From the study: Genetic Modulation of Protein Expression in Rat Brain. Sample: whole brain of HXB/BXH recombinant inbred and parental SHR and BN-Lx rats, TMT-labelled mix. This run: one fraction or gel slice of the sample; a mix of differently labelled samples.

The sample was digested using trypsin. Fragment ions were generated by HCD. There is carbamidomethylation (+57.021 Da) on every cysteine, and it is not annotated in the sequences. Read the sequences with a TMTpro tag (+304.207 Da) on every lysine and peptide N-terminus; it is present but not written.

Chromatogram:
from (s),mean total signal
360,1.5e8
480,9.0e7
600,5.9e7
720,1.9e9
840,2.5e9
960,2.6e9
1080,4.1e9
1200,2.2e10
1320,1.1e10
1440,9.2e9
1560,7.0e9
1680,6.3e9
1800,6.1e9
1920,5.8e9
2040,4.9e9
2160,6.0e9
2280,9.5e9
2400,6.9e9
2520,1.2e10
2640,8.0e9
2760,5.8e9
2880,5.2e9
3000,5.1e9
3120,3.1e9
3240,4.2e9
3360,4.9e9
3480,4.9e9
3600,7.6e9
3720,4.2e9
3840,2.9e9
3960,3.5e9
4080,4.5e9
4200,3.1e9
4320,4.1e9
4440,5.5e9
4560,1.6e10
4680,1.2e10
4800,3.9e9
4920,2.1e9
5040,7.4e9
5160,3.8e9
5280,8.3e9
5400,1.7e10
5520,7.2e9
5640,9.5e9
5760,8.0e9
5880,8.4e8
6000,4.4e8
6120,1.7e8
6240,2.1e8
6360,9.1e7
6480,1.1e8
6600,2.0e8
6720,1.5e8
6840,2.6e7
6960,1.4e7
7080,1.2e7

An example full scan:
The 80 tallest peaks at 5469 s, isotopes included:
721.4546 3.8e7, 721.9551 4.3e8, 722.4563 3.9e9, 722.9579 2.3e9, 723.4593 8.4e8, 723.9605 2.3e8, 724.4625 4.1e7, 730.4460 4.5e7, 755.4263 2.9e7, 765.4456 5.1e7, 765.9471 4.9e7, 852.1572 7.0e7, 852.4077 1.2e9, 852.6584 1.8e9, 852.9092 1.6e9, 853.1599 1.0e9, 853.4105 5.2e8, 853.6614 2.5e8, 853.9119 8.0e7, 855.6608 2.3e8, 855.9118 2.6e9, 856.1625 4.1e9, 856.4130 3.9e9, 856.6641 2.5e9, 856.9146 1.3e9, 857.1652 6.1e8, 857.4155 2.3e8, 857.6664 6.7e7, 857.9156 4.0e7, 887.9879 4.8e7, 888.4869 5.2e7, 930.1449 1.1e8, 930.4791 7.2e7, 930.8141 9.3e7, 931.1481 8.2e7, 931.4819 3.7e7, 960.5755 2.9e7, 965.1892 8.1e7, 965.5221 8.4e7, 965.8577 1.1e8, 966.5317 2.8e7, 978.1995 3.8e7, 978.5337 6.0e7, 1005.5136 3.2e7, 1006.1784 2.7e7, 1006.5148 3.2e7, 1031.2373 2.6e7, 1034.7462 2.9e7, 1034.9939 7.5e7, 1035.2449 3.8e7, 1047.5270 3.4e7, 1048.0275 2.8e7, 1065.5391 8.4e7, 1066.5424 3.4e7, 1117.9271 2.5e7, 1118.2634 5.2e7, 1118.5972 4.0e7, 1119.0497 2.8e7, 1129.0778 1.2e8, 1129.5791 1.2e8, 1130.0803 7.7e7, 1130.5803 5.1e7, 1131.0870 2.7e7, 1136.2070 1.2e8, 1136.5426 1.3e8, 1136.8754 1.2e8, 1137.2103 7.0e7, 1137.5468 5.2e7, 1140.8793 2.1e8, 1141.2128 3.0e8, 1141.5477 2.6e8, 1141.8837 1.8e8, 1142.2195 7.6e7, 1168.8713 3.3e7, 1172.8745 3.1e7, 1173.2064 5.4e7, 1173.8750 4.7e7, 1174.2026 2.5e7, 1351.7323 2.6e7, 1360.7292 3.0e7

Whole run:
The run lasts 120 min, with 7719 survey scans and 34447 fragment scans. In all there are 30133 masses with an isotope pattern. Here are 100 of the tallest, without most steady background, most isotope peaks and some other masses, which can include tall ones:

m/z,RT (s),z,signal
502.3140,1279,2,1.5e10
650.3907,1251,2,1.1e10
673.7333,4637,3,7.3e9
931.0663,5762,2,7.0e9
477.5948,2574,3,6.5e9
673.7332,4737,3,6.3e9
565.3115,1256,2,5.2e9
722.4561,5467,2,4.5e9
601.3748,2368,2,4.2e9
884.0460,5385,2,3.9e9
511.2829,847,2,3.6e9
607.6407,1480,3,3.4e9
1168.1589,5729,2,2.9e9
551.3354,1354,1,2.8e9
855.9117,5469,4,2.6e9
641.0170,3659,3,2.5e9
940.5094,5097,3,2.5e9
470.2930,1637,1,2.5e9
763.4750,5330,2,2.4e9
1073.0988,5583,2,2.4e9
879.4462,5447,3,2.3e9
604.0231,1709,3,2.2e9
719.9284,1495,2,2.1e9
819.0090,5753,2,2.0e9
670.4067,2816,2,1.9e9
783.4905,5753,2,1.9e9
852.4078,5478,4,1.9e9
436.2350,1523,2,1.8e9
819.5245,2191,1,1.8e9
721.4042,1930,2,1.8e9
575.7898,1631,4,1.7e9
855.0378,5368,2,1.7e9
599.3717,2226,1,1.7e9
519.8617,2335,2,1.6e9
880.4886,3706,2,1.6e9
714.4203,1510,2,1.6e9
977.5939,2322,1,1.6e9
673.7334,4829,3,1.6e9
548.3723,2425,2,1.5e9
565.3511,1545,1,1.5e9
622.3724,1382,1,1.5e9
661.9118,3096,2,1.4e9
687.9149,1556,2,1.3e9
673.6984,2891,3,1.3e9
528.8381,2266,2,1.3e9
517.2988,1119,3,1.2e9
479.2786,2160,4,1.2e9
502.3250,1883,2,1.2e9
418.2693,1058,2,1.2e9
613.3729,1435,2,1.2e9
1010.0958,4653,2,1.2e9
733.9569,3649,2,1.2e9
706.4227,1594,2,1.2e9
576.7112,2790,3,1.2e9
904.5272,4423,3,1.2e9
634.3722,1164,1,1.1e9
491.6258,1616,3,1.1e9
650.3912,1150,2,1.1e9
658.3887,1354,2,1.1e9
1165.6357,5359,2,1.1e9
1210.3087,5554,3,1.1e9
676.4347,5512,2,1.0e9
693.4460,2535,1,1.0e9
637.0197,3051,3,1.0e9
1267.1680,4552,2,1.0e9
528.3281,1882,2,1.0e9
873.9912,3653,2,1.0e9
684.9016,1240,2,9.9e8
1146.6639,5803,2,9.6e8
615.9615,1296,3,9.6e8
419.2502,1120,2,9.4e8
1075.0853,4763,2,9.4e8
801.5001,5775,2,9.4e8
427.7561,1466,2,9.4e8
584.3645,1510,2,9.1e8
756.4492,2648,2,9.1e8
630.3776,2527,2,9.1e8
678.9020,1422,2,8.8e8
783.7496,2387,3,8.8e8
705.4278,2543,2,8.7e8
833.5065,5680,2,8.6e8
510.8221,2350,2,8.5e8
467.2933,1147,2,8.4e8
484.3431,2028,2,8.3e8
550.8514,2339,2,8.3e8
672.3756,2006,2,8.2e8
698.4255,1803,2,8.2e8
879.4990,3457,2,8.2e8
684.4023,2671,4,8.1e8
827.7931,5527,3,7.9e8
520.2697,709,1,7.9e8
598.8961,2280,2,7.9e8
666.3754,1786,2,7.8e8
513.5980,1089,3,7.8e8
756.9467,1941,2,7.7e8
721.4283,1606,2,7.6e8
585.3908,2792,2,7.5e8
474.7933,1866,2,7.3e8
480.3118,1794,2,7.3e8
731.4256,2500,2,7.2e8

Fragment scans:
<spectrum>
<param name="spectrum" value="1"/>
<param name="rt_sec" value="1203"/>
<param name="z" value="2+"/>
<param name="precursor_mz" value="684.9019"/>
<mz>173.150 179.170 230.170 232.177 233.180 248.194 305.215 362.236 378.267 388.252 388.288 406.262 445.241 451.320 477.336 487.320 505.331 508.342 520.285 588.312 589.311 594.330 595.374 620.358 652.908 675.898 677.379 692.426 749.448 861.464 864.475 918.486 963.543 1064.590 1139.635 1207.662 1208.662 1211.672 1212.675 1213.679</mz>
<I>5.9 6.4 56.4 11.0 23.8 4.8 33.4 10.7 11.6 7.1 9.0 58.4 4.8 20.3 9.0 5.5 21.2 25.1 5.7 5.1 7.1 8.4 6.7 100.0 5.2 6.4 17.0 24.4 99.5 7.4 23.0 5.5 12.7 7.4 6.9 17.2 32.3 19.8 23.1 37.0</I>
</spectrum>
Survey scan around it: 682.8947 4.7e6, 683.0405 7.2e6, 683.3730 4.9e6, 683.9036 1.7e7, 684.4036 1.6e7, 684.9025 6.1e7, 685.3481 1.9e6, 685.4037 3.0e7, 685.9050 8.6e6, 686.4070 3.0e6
Possible identities:
  TVDGPSGK [near certain, 99%]
Identified fragments:
305.215 → tag ion
378.267 → a1+
406.262 → b1+
451.320 → y1+
477.336 → a2+
487.320 → b2-H2O+
505.331 → b2+
508.342 → y2+
595.374 → y3+
620.358 → b3+
675.898 → parent-H2O++
677.379 → b4+
692.426 → y4+
749.448 → y5+
861.464 → b6+
864.475 → y6+
918.486 → b7+
963.543 → y7+

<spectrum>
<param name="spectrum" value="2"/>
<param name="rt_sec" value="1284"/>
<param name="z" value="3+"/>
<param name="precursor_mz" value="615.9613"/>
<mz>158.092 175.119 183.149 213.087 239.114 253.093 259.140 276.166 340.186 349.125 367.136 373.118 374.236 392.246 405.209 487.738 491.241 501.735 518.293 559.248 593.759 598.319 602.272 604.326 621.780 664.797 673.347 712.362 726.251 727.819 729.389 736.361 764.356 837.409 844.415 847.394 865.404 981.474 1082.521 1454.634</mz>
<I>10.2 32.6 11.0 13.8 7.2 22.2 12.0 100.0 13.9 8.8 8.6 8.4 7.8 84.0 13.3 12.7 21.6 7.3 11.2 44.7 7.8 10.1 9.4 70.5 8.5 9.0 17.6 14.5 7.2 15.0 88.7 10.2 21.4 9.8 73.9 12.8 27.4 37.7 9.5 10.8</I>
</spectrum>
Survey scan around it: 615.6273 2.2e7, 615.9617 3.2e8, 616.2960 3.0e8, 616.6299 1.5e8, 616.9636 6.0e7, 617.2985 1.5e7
Possible identities:
  SPDCTHDNPLETR [near certain, 99%]
Identified fragments:
158.092 → y1-NH3+
175.119 → y1+
213.087 → internal-PD
239.114 → internal-TH
253.093 → internal-HD
259.140 → y2-NH3+
276.166 → y2+
340.186 → internal-PLE
367.136 → internal-HDN
373.118 → internal-PDC
392.246 → b1+
405.209 → y3+
491.241 → y8++
501.735 → b6++
518.293 → y4+
559.248 → b7++
598.319 → y5-NH3+
604.326 → b3+
621.780 → y10++
664.797 → b9++
712.362 → y6-NH3+
726.251 → internal-PDCTHD
727.819 → y12++
729.389 → y6+
736.361 → a4+
764.356 → b4+
837.409 → a5+
844.415 → y7+
847.394 → b5-H2O+
865.404 → b5+
981.474 → y8+
1082.521 → y9+
1454.634 → y12+

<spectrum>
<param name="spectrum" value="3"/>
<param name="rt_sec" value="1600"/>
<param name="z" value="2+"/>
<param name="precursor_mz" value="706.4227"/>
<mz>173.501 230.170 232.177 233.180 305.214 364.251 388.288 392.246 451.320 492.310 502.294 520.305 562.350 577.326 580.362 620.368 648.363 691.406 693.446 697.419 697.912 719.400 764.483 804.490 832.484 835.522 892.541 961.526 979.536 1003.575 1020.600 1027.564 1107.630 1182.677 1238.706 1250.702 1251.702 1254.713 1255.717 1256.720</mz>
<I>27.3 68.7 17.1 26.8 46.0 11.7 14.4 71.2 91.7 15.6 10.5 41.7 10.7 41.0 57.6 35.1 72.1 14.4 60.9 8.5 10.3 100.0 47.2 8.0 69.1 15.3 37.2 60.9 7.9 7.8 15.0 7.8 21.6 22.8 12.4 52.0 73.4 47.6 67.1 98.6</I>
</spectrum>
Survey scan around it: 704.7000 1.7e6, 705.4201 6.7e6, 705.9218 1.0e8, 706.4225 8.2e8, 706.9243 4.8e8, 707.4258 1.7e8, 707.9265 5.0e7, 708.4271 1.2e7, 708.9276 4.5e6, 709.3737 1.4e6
Possible identities:
  SQGAALEK [near certain, 99%]
Identified fragments:
305.214 → tag ion
364.251 → a1+
392.246 → b1+
451.320 → y1+
492.310 → a2+
502.294 → b2-H2O+
520.305 → b2+
562.350 → y2-H2O+
577.326 → b3+
580.362 → y2+
620.368 → a4+
648.363 → b4+
691.406 → a5+
693.446 → y3+
697.419 → parent-H2O++
697.912 → parent-NH3++
719.400 → b5+
764.483 → y4+
804.490 → a6+
832.484 → b6+
835.522 → y5+
892.541 → y6+
961.526 → b7+
1003.575 → y7-NH3+
1020.600 → y7+

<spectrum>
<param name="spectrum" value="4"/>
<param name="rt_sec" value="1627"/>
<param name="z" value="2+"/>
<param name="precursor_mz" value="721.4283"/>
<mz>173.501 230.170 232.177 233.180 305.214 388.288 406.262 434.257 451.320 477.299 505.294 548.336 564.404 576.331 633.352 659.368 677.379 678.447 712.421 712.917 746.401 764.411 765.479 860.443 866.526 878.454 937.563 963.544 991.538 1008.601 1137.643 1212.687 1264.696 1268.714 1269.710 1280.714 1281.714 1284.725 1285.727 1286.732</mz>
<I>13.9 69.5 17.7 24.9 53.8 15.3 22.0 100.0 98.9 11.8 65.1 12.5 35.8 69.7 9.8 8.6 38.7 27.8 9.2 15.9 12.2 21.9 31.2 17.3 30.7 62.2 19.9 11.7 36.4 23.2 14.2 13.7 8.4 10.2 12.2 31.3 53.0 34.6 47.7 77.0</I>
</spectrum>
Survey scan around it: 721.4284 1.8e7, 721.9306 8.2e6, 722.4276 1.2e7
Possible identities:
  EAATSNLK [near certain, 99%]
Identified fragments:
305.214 → tag ion
406.262 → a1+
434.257 → b1+
451.320 → y1+
477.299 → a2+
505.294 → b2+
548.336 → a3+
564.404 → y2+
576.331 → b3+
659.368 → b4-H2O+
677.379 → b4+
678.447 → y3+
712.421 → parent-H2O++
712.917 → parent-NH3++
746.401 → b5-H2O+
764.411 → b5+
765.479 → y4+
860.443 → b6-H2O+
866.526 → y5+
878.454 → b6+
937.563 → y6+
963.544 → a7+
991.538 → b7+
1008.601 → y7+

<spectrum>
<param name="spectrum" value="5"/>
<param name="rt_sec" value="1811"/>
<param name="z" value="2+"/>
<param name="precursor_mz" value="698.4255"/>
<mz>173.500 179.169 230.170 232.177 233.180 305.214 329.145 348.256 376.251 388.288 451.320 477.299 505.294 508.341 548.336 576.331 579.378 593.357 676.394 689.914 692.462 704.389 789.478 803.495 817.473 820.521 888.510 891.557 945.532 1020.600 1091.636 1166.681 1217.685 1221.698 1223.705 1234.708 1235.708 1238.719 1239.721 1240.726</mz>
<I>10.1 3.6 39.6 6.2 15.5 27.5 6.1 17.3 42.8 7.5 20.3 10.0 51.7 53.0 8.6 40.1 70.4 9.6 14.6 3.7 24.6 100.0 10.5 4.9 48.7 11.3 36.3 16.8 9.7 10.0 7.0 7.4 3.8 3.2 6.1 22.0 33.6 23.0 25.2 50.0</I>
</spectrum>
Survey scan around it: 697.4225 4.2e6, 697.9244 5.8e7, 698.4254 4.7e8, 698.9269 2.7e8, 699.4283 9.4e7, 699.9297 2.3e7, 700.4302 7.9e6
Possible identities:
  AEAQIAGK [near certain, 99%]
Identified fragments:
305.214 → tag ion
329.145 → internal-EAQ
348.256 → a1+
376.251 → b1+
451.320 → y1+
477.299 → a2+
505.294 → b2+
508.341 → y2+
548.336 → a3+
576.331 → b3+
579.378 → y3+
676.394 → a4+
689.914 → parent-NH3++
692.462 → y4+
704.389 → b4+
789.478 → a5+
803.495 → y5-NH3+
817.473 → b5+
820.521 → y5+
888.510 → b6+
891.557 → y6+
945.532 → b7+
1020.600 → y7+

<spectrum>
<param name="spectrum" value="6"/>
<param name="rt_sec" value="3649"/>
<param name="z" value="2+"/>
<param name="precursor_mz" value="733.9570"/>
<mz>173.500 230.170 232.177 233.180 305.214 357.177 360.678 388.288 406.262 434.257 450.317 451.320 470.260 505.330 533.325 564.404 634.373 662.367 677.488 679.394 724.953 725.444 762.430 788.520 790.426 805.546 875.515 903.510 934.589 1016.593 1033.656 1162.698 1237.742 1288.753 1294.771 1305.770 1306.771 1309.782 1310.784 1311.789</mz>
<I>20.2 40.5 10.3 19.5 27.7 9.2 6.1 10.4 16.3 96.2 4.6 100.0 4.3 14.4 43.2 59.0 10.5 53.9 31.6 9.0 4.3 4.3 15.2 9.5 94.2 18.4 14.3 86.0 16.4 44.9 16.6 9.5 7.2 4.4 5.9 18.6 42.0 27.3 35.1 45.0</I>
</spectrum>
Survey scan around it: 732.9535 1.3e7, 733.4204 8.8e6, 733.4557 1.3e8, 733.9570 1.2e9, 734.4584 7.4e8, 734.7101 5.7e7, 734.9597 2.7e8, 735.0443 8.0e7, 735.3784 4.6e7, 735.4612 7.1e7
Possible identities:
  EVEQLIK [near certain, 98%]
Identified fragments:
305.214 → tag ion
357.177 → internal-VEQ
406.262 → a1+
434.257 → b1+
451.320 → y1+
470.260 → internal-VEQL
505.330 → a2+
533.325 → b2+
564.404 → y2+
634.373 → a3+
662.367 → b3+
677.488 → y3+
724.953 → parent-H2O++
725.444 → parent-NH3++
762.430 → a4+
788.520 → y4-NH3+
790.426 → b4+
805.546 → y4+
875.515 → a5+
903.510 → b5+
934.589 → y5+
1016.593 → b6+
1033.656 → y6+

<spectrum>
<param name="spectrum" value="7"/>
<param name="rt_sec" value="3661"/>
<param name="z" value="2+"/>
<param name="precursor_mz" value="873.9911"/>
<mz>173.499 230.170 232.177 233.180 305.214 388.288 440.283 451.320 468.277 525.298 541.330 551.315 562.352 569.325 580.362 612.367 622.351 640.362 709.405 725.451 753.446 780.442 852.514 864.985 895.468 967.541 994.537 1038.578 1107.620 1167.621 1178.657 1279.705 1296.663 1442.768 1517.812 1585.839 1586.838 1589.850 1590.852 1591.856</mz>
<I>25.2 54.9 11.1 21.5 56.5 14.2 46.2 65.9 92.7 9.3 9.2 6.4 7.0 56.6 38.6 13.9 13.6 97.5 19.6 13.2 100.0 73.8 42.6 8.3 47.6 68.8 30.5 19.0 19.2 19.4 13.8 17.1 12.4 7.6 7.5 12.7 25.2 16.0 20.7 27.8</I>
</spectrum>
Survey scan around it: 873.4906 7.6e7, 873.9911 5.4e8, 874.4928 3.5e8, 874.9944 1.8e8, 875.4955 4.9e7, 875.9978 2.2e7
Possible identities:
  YTALVDAEEK [near certain, 99%]
Identified fragments:
305.214 → tag ion
440.283 → a1+
451.320 → y1+
468.277 → b1+
541.330 → a2+
551.315 → b2-H2O+
562.352 → y2-H2O+
569.325 → b2+
580.362 → y2+
612.367 → a3+
622.351 → b3-H2O+
640.362 → b3+
709.405 → y3+
725.451 → a4+
753.446 → b4+
780.442 → y4+
852.514 → b5+
864.985 → parent-H2O++
895.468 → y5+
967.541 → b6+
994.537 → y6+
1038.578 → b7+
1107.620 → y7+
1167.621 → b8+
1178.657 → y8+
1279.705 → y9+
1296.663 → b9+

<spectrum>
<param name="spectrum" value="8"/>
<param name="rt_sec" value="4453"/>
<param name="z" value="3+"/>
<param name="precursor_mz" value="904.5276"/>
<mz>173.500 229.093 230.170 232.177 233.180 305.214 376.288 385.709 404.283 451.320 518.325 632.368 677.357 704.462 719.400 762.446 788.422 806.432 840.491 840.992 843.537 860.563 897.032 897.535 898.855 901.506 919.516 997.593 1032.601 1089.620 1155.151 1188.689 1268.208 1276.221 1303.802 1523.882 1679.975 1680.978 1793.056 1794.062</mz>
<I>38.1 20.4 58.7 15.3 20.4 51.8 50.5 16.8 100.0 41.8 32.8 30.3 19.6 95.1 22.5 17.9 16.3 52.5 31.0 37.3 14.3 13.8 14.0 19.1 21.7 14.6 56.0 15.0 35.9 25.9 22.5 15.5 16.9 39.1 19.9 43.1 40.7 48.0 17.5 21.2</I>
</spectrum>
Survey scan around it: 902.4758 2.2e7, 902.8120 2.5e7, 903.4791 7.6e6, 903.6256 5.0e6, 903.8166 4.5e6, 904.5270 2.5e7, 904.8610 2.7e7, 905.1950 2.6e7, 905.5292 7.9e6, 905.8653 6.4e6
Possible identities:
  VNNSSLIGVGYTQTLRPGVK [near certain, 99%]
Identified fragments:
229.093 → internal-NN
305.214 → tag ion
376.288 → a1+
404.283 → b1+
451.320 → y1+
518.325 → b2+
632.368 → b3+
704.462 → y4+
719.400 → b4+
762.446 → y11++
788.422 → b5-H2O+
806.432 → b5+
840.491 → y13++
840.992 → y13++ M+1
843.537 → y5-NH3+
860.563 → y5+
897.032 → y14++
897.535 → y14++ M+1
898.855 → parent-NH3+++
901.506 → b6-H2O+
919.516 → b6+
1032.601 → b7+
1089.620 → b8+
1188.689 → b9+
1303.802 → y9+
1523.882 → y11+
1679.975 → y13+
1680.978 → y13+ M+1
1793.056 → y14+
1794.062 → y14+ M+1

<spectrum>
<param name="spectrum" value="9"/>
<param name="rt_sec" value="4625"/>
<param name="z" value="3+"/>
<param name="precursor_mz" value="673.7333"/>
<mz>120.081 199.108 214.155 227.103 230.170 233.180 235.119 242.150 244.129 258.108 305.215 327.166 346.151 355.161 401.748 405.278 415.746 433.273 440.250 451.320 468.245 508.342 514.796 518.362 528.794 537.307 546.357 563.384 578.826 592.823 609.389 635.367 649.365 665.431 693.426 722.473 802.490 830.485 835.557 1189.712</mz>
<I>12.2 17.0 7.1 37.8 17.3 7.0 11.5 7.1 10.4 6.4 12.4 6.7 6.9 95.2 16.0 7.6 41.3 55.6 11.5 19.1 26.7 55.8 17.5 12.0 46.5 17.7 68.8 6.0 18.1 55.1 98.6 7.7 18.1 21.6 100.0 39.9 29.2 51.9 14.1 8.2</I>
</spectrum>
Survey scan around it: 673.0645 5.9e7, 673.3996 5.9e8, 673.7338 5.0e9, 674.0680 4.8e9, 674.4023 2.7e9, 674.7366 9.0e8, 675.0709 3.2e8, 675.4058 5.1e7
Possible identities:
  QLFHPEQLITGK [near certain, 99%]
Identified fragments:
120.081 → imm F
199.108 → internal-PE-CO
214.155 → internal-QL-CO
227.103 → internal-PE
235.119 → internal-HP
242.150 → internal-QL
258.108 → internal-EQ
305.215 → tag ion
355.161 → internal-PEQ
405.278 → a1+
415.746 → b4++
433.273 → b1+
451.320 → y1+
468.245 → internal-PEQL
508.342 → y2+
518.362 → a2+
528.794 → b6++
546.357 → b2+
592.823 → b7++
609.389 → y3+
649.365 → b8++
665.431 → a3+
693.426 → b3+
722.473 → y4+
802.490 → a4+
830.485 → b4+
835.557 → y5+
1189.712 → y8+

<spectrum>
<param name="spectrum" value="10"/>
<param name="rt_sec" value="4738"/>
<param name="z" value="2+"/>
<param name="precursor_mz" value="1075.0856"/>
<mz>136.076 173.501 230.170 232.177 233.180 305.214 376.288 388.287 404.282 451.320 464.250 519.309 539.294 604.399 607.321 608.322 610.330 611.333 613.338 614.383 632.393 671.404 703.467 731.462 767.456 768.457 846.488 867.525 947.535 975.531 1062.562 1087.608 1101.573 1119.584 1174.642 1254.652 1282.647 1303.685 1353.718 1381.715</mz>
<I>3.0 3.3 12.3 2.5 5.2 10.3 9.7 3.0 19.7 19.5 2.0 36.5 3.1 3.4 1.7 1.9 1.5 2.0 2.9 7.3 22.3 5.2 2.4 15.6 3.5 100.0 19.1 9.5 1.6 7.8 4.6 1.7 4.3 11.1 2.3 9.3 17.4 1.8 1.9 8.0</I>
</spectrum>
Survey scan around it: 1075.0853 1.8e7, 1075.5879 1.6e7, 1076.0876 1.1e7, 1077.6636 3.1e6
Possible identities:
  VDLVDESGYVPGYK [near certain, 99%]
Identified fragments:
136.076 → imm Y
305.214 → tag ion
376.288 → a1+
404.282 → b1+
451.320 → y1+
519.309 → b2+
604.399 → a3+
614.383 → y2+
632.393 → b3+
671.404 → y3+
703.467 → a4+
731.462 → b4+
768.457 → y4+
846.488 → b5+
867.525 → y5+
947.535 → a6+
975.531 → b6+
1062.562 → b7+
1087.608 → y7+
1101.573 → b8-H2O+
1119.584 → b8+
1174.642 → y8+
1254.652 → a9+
1282.647 → b9+
1303.685 → y9+
1353.718 → a10+
1381.715 → b10+

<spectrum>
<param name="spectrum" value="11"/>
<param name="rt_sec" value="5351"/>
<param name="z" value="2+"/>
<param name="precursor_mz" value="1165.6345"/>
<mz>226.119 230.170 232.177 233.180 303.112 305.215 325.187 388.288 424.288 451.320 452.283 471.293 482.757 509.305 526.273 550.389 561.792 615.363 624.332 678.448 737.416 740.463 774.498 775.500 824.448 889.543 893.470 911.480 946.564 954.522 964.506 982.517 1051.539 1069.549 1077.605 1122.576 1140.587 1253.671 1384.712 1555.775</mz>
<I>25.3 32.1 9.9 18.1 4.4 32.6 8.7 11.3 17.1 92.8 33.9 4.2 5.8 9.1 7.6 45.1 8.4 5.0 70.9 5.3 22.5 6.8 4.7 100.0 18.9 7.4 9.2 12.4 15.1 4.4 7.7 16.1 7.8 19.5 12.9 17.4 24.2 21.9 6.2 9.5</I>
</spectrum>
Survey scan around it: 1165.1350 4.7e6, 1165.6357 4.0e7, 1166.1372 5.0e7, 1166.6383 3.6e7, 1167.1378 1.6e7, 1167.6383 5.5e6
Possible identities:
  FGDLSSASAIMGNPQVK [near certain, 99%]
Identified fragments:
226.119 → internal-PQ
303.112 → internal-MGN
305.215 → tag ion
325.187 → internal-PQV
424.288 → a1+
451.320 → y1+
452.283 → b1+
509.305 → b2+
550.389 → y2+
624.332 → b3+
678.448 → y3+
737.416 → b4+
775.500 → y4+
824.448 → b5+
889.543 → y5+
893.470 → b6-H2O+
911.480 → b6+
946.564 → y6+
954.522 → a7+
964.506 → b7-H2O+
982.517 → b7+
1051.539 → b8-H2O+
1069.549 → b8+
1077.605 → y7+
1122.576 → b9-H2O+
1140.587 → b9+
1253.671 → b10+
1384.712 → b11+
1555.775 → b13+

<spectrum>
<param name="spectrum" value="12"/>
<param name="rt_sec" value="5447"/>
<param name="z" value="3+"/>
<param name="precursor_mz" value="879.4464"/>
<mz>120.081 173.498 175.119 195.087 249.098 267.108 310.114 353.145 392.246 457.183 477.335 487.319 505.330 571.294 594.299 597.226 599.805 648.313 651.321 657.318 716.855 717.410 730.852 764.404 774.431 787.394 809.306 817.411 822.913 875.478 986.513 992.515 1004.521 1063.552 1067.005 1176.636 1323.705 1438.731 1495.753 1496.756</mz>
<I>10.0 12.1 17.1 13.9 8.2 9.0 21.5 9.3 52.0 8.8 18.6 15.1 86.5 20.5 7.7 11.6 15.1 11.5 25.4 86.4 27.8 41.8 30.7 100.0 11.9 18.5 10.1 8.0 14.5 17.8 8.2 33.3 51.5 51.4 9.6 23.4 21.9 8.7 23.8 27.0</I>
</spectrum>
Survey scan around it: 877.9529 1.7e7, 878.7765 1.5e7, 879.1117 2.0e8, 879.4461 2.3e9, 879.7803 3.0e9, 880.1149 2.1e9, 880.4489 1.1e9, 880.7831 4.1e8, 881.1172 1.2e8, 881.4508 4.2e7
Possible identities:
  SIPDGTEHGDFLALDLGGTNFR [near certain, 99%]
Identified fragments:
120.081 → imm F
175.119 → y1+
195.087 → internal-HG
249.098 → internal-EH-H2O
267.108 → internal-EH
310.114 → internal-HGD
392.246 → b1+
457.183 → internal-HGDF
477.335 → a2+
487.319 → b2-H2O+
505.330 → b2+
571.294 → b8++
594.299 → y5+
599.805 → b9++
648.313 → b10-H2O++
651.321 → y6+
657.318 → b10++
717.410 → b4+
730.852 → b11++
764.404 → y7+
774.431 → b5+
787.394 → b12++
822.913 → b13++
875.478 → b6+
986.513 → b7-H2O+
992.515 → y9+
1004.521 → b7+
1063.552 → y10+
1176.636 → y11+
1323.705 → y12+
1438.731 → y13+
1495.753 → y14+
1496.756 → y14+ M+1

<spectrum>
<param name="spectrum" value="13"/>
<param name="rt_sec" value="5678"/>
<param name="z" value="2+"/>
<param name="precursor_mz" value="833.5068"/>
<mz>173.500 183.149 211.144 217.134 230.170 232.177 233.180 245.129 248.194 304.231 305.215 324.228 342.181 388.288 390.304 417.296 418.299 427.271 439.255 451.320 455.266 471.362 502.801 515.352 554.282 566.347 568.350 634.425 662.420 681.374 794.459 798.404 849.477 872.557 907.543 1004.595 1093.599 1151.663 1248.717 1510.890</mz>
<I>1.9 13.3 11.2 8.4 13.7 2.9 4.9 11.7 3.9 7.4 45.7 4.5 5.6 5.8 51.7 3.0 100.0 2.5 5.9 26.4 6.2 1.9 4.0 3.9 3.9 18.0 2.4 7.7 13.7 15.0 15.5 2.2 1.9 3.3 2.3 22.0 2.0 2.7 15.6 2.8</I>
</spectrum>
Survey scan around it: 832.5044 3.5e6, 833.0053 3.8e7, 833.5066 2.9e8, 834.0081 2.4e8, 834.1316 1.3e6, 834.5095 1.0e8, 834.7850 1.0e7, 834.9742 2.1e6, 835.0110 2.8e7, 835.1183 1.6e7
Possible identities:
  LPFPIIDDK [near certain, 99%]
Identified fragments:
183.149 → internal-PI-CO
211.144 → internal-PI
217.134 → internal-PF-CO
245.129 → internal-PF
305.215 → tag ion
324.228 → internal-PII
342.181 → internal-PFP
390.304 → a1+
418.299 → b1+
439.255 → internal-PIID
451.320 → y1+
455.266 → internal-PFPI
502.801 → y6++
515.352 → b2+
554.282 → internal-PIIDD
566.347 → y2+
568.350 → internal-PFPII
634.425 → a3+
662.420 → b3+
681.374 → y3+
794.459 → y4+
872.557 → b5+
907.543 → y5+
1004.595 → y6+
1151.663 → y7+
1248.717 → y8+

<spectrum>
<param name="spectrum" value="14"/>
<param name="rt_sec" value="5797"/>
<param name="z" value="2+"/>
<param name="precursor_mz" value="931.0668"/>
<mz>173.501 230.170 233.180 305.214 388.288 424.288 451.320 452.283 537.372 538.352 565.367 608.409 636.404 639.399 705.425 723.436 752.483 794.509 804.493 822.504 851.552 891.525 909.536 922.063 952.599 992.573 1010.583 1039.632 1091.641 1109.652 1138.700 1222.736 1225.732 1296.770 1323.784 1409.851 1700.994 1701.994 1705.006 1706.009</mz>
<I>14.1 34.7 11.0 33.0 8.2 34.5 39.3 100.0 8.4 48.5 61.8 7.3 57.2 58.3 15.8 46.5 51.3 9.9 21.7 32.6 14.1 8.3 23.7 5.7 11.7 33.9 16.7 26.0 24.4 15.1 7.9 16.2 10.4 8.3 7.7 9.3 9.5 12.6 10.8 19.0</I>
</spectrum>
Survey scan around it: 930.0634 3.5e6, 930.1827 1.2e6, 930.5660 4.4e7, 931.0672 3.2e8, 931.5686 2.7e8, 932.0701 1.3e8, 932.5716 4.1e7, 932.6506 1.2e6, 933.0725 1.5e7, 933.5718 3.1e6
Possible identities:
  FLASVSTVLTSK [near certain, 99%]
Identified fragments:
305.214 → tag ion
424.288 → a1+
451.320 → y1+
452.283 → b1+
537.372 → a2+
538.352 → y2+
565.367 → b2+
608.409 → a3+
636.404 → b3+
639.399 → y3+
705.425 → y11++
723.436 → b4+
752.483 → y4+
794.509 → a5+
804.493 → b5-H2O+
822.504 → b5+
851.552 → y5+
891.525 → b6-H2O+
909.536 → b6+
922.063 → parent-H2O++
952.599 → y6+
992.573 → b7-H2O+
1010.583 → b7+
1039.632 → y7+
1091.641 → b8-H2O+
1109.652 → b8+
1138.700 → y8+
1222.736 → b9+
1225.732 → y9+
1296.770 → y10+
1323.784 → b10+
1409.851 → y11+

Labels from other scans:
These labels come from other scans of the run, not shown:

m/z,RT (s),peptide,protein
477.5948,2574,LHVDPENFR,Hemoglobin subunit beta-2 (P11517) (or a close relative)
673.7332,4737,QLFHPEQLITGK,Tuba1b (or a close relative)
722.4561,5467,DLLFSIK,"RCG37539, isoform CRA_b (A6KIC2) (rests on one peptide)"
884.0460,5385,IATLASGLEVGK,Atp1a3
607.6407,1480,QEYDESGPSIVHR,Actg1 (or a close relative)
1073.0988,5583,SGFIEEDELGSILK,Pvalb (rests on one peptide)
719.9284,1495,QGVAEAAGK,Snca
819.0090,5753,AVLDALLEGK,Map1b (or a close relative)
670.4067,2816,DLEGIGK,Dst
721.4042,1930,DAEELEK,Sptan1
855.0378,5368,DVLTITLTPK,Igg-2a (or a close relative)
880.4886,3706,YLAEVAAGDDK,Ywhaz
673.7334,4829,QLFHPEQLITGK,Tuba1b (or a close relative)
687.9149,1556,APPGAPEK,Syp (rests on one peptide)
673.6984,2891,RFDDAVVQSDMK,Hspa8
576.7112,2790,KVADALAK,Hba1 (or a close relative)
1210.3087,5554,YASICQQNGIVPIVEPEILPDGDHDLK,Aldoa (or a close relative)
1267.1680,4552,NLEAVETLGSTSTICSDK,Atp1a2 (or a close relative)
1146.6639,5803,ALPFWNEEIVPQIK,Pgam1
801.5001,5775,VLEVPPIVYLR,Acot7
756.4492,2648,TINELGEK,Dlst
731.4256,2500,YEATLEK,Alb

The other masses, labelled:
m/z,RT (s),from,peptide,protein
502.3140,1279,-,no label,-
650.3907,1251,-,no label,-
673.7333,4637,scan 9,QLFHPEQLITGK,Tuba1b (or a close relative)
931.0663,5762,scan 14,FLASVSTVLTSK,Hba1 (or a close relative)
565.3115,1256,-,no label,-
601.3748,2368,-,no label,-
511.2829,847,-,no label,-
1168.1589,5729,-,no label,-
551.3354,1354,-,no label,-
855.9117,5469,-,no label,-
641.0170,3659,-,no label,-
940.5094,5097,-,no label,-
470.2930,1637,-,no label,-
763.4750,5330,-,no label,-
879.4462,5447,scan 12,SIPDGTEHGDFLALDLGGTNFR,Hk1
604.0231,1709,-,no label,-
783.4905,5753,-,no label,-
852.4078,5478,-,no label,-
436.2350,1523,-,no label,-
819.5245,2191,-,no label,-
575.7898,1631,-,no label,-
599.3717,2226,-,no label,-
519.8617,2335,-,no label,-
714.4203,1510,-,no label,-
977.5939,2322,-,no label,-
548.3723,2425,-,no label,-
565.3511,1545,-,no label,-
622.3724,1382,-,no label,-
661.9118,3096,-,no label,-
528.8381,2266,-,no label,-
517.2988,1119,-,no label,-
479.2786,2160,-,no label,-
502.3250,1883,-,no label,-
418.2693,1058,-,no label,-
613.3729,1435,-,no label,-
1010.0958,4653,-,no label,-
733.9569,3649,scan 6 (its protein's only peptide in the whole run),EVEQLIK,Psma4 (rests on one peptide)
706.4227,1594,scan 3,SQGAALEK,Mdh1
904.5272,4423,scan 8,VNNSSLIGVGYTQTLRPGVK,Vdac2
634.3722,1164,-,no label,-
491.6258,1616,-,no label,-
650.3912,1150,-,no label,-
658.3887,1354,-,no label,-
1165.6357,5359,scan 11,FGDLSSASAIMGNPQVK,Hemoglobin subunit beta-2 (P11517) (or a close relative)
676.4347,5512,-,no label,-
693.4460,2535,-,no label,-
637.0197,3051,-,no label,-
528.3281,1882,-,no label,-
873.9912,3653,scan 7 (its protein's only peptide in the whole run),YTALVDAEEK,Atp5pd (rests on one peptide)
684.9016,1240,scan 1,TVDGPSGK,Gapdh
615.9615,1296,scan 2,SPDCTHDNPLETR,Atp1a3
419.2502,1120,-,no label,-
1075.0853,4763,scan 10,VDLVDESGYVPGYK,Tppp
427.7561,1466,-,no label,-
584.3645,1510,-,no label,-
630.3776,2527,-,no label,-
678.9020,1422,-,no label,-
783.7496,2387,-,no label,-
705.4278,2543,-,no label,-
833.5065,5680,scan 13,LPFPIIDDK,Prdx6
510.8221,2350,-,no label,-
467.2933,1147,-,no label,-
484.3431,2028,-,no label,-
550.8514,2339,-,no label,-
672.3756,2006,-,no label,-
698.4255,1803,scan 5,AEAQIAGK,Got2
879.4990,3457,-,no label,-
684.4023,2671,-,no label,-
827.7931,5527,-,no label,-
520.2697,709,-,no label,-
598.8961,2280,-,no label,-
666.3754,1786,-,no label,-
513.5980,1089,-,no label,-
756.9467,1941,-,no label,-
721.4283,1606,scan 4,EAATSNLK,Ppp2r1a
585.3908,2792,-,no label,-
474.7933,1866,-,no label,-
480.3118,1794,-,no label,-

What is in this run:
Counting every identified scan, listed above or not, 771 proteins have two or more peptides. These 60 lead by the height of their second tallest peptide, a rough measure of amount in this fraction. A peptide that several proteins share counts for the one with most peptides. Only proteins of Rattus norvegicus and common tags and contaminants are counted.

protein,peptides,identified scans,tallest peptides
"Alpha-synuclein (Snca, P37377)",2,21,2.1e9 1.7e9
"14-3-3 protein zeta/delta (Ywhaz, P63102)",5,64,5.1e9 1.6e9 5.1e8
"Hemoglobin subunit alpha-1/2 (Hba1, P01946)",5,45,7.0e9 1.2e9 1.3e8
Hemoglobin subunit beta-2 (P11517),3,73,6.5e9 1.1e9 3.2e7
"Sodium/potassium-transporting ATPase subunit alpha-3 (Atp1a3, P06687)",5,26,3.9e9 9.6e8 3.0e8
"Albumin (Alb, P02770)",7,26,7.3e8 7.2e8 1.5e7
"Sodium/potassium-transporting ATPase subunit alpha-2 (Atp1a2, P06686)",12,131,1.0e9 6.8e8 2.6e8
"AP-2 complex subunit beta (Ap2b1, P62944)",4,30,6.6e8 6.5e8 1.7e7
"Aspartate aminotransferase, mitochondrial (Got2, P00507)",4,20,8.2e8 5.9e8 3.0e8
"Pyruvate kinase PKM (Pkm, P11980)",6,23,2.0e9 5.8e8 2.5e8
"Spectrin alpha chain, non-erythrocytic 1 (Sptan1, P16086)",17,65,1.8e9 5.7e8 2.2e8
"Sodium/potassium-transporting ATPase subunit alpha-1 (Atp1a1, P06685)",4,14,4.2e8 3.8e8 6.2e7
"Sarcoplasmic/endoplasmic reticulum calcium ATPase 2 (Atp2a2, P11507)",4,20,6.4e8 3.6e8 6.7e7
"Microtubule-associated protein 6 (Map6, Q63560)",7,20,3.5e8 3.3e8 3.2e8
"Clathrin heavy chain 1 (Cltc, P11442)",9,22,7.5e8 3.2e8 3.5e7
"Vesicle-fusing ATPase (Nsf, Q9QUL6)",5,22,4.9e8 2.8e8 1.3e8
"Myosin-9 (Myh9, Q62812)",5,13,3.5e8 2.7e8 1.8e7
"Glyceraldehyde-3-phosphate dehydrogenase (Gapdh, P04797)",4,26,9.9e8 2.5e8 2.2e7
"Neural cell adhesion molecule 2 (Ncam2, Q6RKB3)",4,8,3.3e8 2.5e8 1.9e8
"NADH dehydrogenase [ubiquinone] 1 alpha subcomplex subunit 10, mitochondrial (Ndufa10, Q561S0)",3,7,3.3e8 2.5e8 4.1e6
"Tubulin beta-3 chain (Tubb3, Q4QRB4)",9,35,7.0e8 2.4e8 1.2e8
"Cytochrome b-c1 complex subunit 1, mitochondrial (Uqcrc1, Q68FY0)",5,14,2.8e8 2.4e8 1.9e8
"Calnexin (Canx, P35565)",3,13,5.9e8 2.3e8 1.7e7
"Actin, aortic smooth muscle (Acta2, P62738) (or a close relative)",3,16,3.9e8 2.2e8 1.0e7
"Hexokinase-1 (Hk1, P05708)",7,15,2.3e9 2.2e8 6.5e7
"ATP synthase F(1) complex subunit alpha, mitochondrial (Atp5f1a, P15999)",3,60,3.3e8 2.1e8 2.1e7
"Vimentin (Vim, P31000)",6,23,2.7e8 2.1e8 1.6e8
"Microtubule-associated protein 1A (Map1a, P34926)",13,47,5.0e8 2.0e8 1.5e8
"Heat shock protein HSP 90-alpha (Hsp90aa1, P82995)",7,30,4.7e8 2.0e8 4.8e7
"Plectin (Plec, P30427)",17,46,1.9e8 1.9e8 6.6e7
"Aldo-keto reductase family 1 member B1 (Akr1b1, P07943)",2,9,4.5e8 1.9e8
"Actin-related protein 2/3 complex subunit 2 (Arpc2, P85970)",2,13,3.0e8 1.8e8
"Beta-centractin (Actr1b, B2RYJ7)",3,7,3.1e8 1.8e8 8.6e6
"Ubiquitin-like modifier-activating enzyme 1 (Uba1, Q5U300)",4,20,3.7e8 1.6e8 1.2e8
"Prelamin-A/C (Lmna, P48679)",5,13,2.1e8 1.6e8 6.7e7
"Alpha-actinin-1 (Actn1, Q9Z1P2)",5,12,2.3e8 1.6e8 7.8e7
"Alpha-internexin (Ina, P23565)",5,19,1.8e8 1.5e8 1.4e8
"Dihydrolipoyllysine-residue succinyltransferase component of 2-oxoglutarate dehydrogenase complex, mitochondrial (Dlst, Q01205)",4,18,9.1e8 1.5e8 9.4e7
"Flavin reductase (NADPH) (Blvrb, A0A8I5ZUN1)",3,12,3.7e8 1.5e8 7.2e7
"Rabphilin-3A (Rph3a, P47709)",2,12,2.8e8 1.5e8
"Alpha-enolase (Eno1, P04764)",3,38,4.3e8 1.4e8 3.6e7
"Malate dehydrogenase, mitochondrial (Mdh2, P04636)",3,10,3.8e8 1.4e8 0
"Dual specificity mitogen-activated protein kinase kinase 1 (Map2k1, Q01986)",2,8,1.8e8 1.4e8
"Cofilin 2, muscle (Predicted), isoform CRA_b (Cfl2, A6HBL2)",2,7,2.9e8 1.4e8
"Spectrin beta chain (Sptbn1, A6JQC5)",12,32,2.5e8 1.3e8 1.2e8
"Fructose-bisphosphate aldolase A (Aldoa, P05065)",4,23,1.1e9 1.3e8 4.5e7
"Neuromodulin (Gap43, P07936)",3,16,2.3e8 1.3e8 6.6e7
"Glutamine synthetase (Glul, P09606)",4,12,3.0e8 1.3e8 7.5e6
"Ankyrin 2 (Ank2, A0A0G2KAS9)",13,23,1.3e8 1.2e8 5.1e7
"Immunoglobulin superfamily member 8 (Igsf8, A0A8I6ANQ3)",2,11,2.4e8 1.2e8
"Lysophosphatidylserine lipase ABHD12 (Abhd12, Q6AYT7)",2,5,1.7e8 1.2e8
"Dihydropyrimidinase-related protein 1 (Crmp1, Q62950)",7,40,6.7e8 1.1e8 4.5e7
"Tubulin beta-4B chain (Tubb4b, Q6P9T8)",2,29,2.9e8 1.1e8
"MICOS complex subunit Mic60 (Immt, Q3KR86)",4,15,4.4e8 1.1e8 1.5e7
"Heat shock 70 kDa protein 4 (Hspa4, O88600)",3,8,1.1e8 1.1e8 1.3e7
"ADAM metallopeptidase domain 22 (Adam22, A0A8I5Y6E8)",2,4,1.3e8 1.1e8
"Guanine nucleotide-binding protein G(o) subunit alpha (Gnao1, P59215)",5,23,2.5e8 1.0e8 8.7e7
"Spectrin beta chain, non-erythrocytic 2 (Sptbn2, Q9QWN8)",9,21,2.3e8 1.0e8 4.8e7
"Mitogen-activated protein kinase 3 (Mapk3, P21708)",3,16,7.1e8 1.0e8 5.4e6
"Microtubule-associated protein 1B (Map1b, P15205)",13,31,2.0e9 9.7e7 7.8e7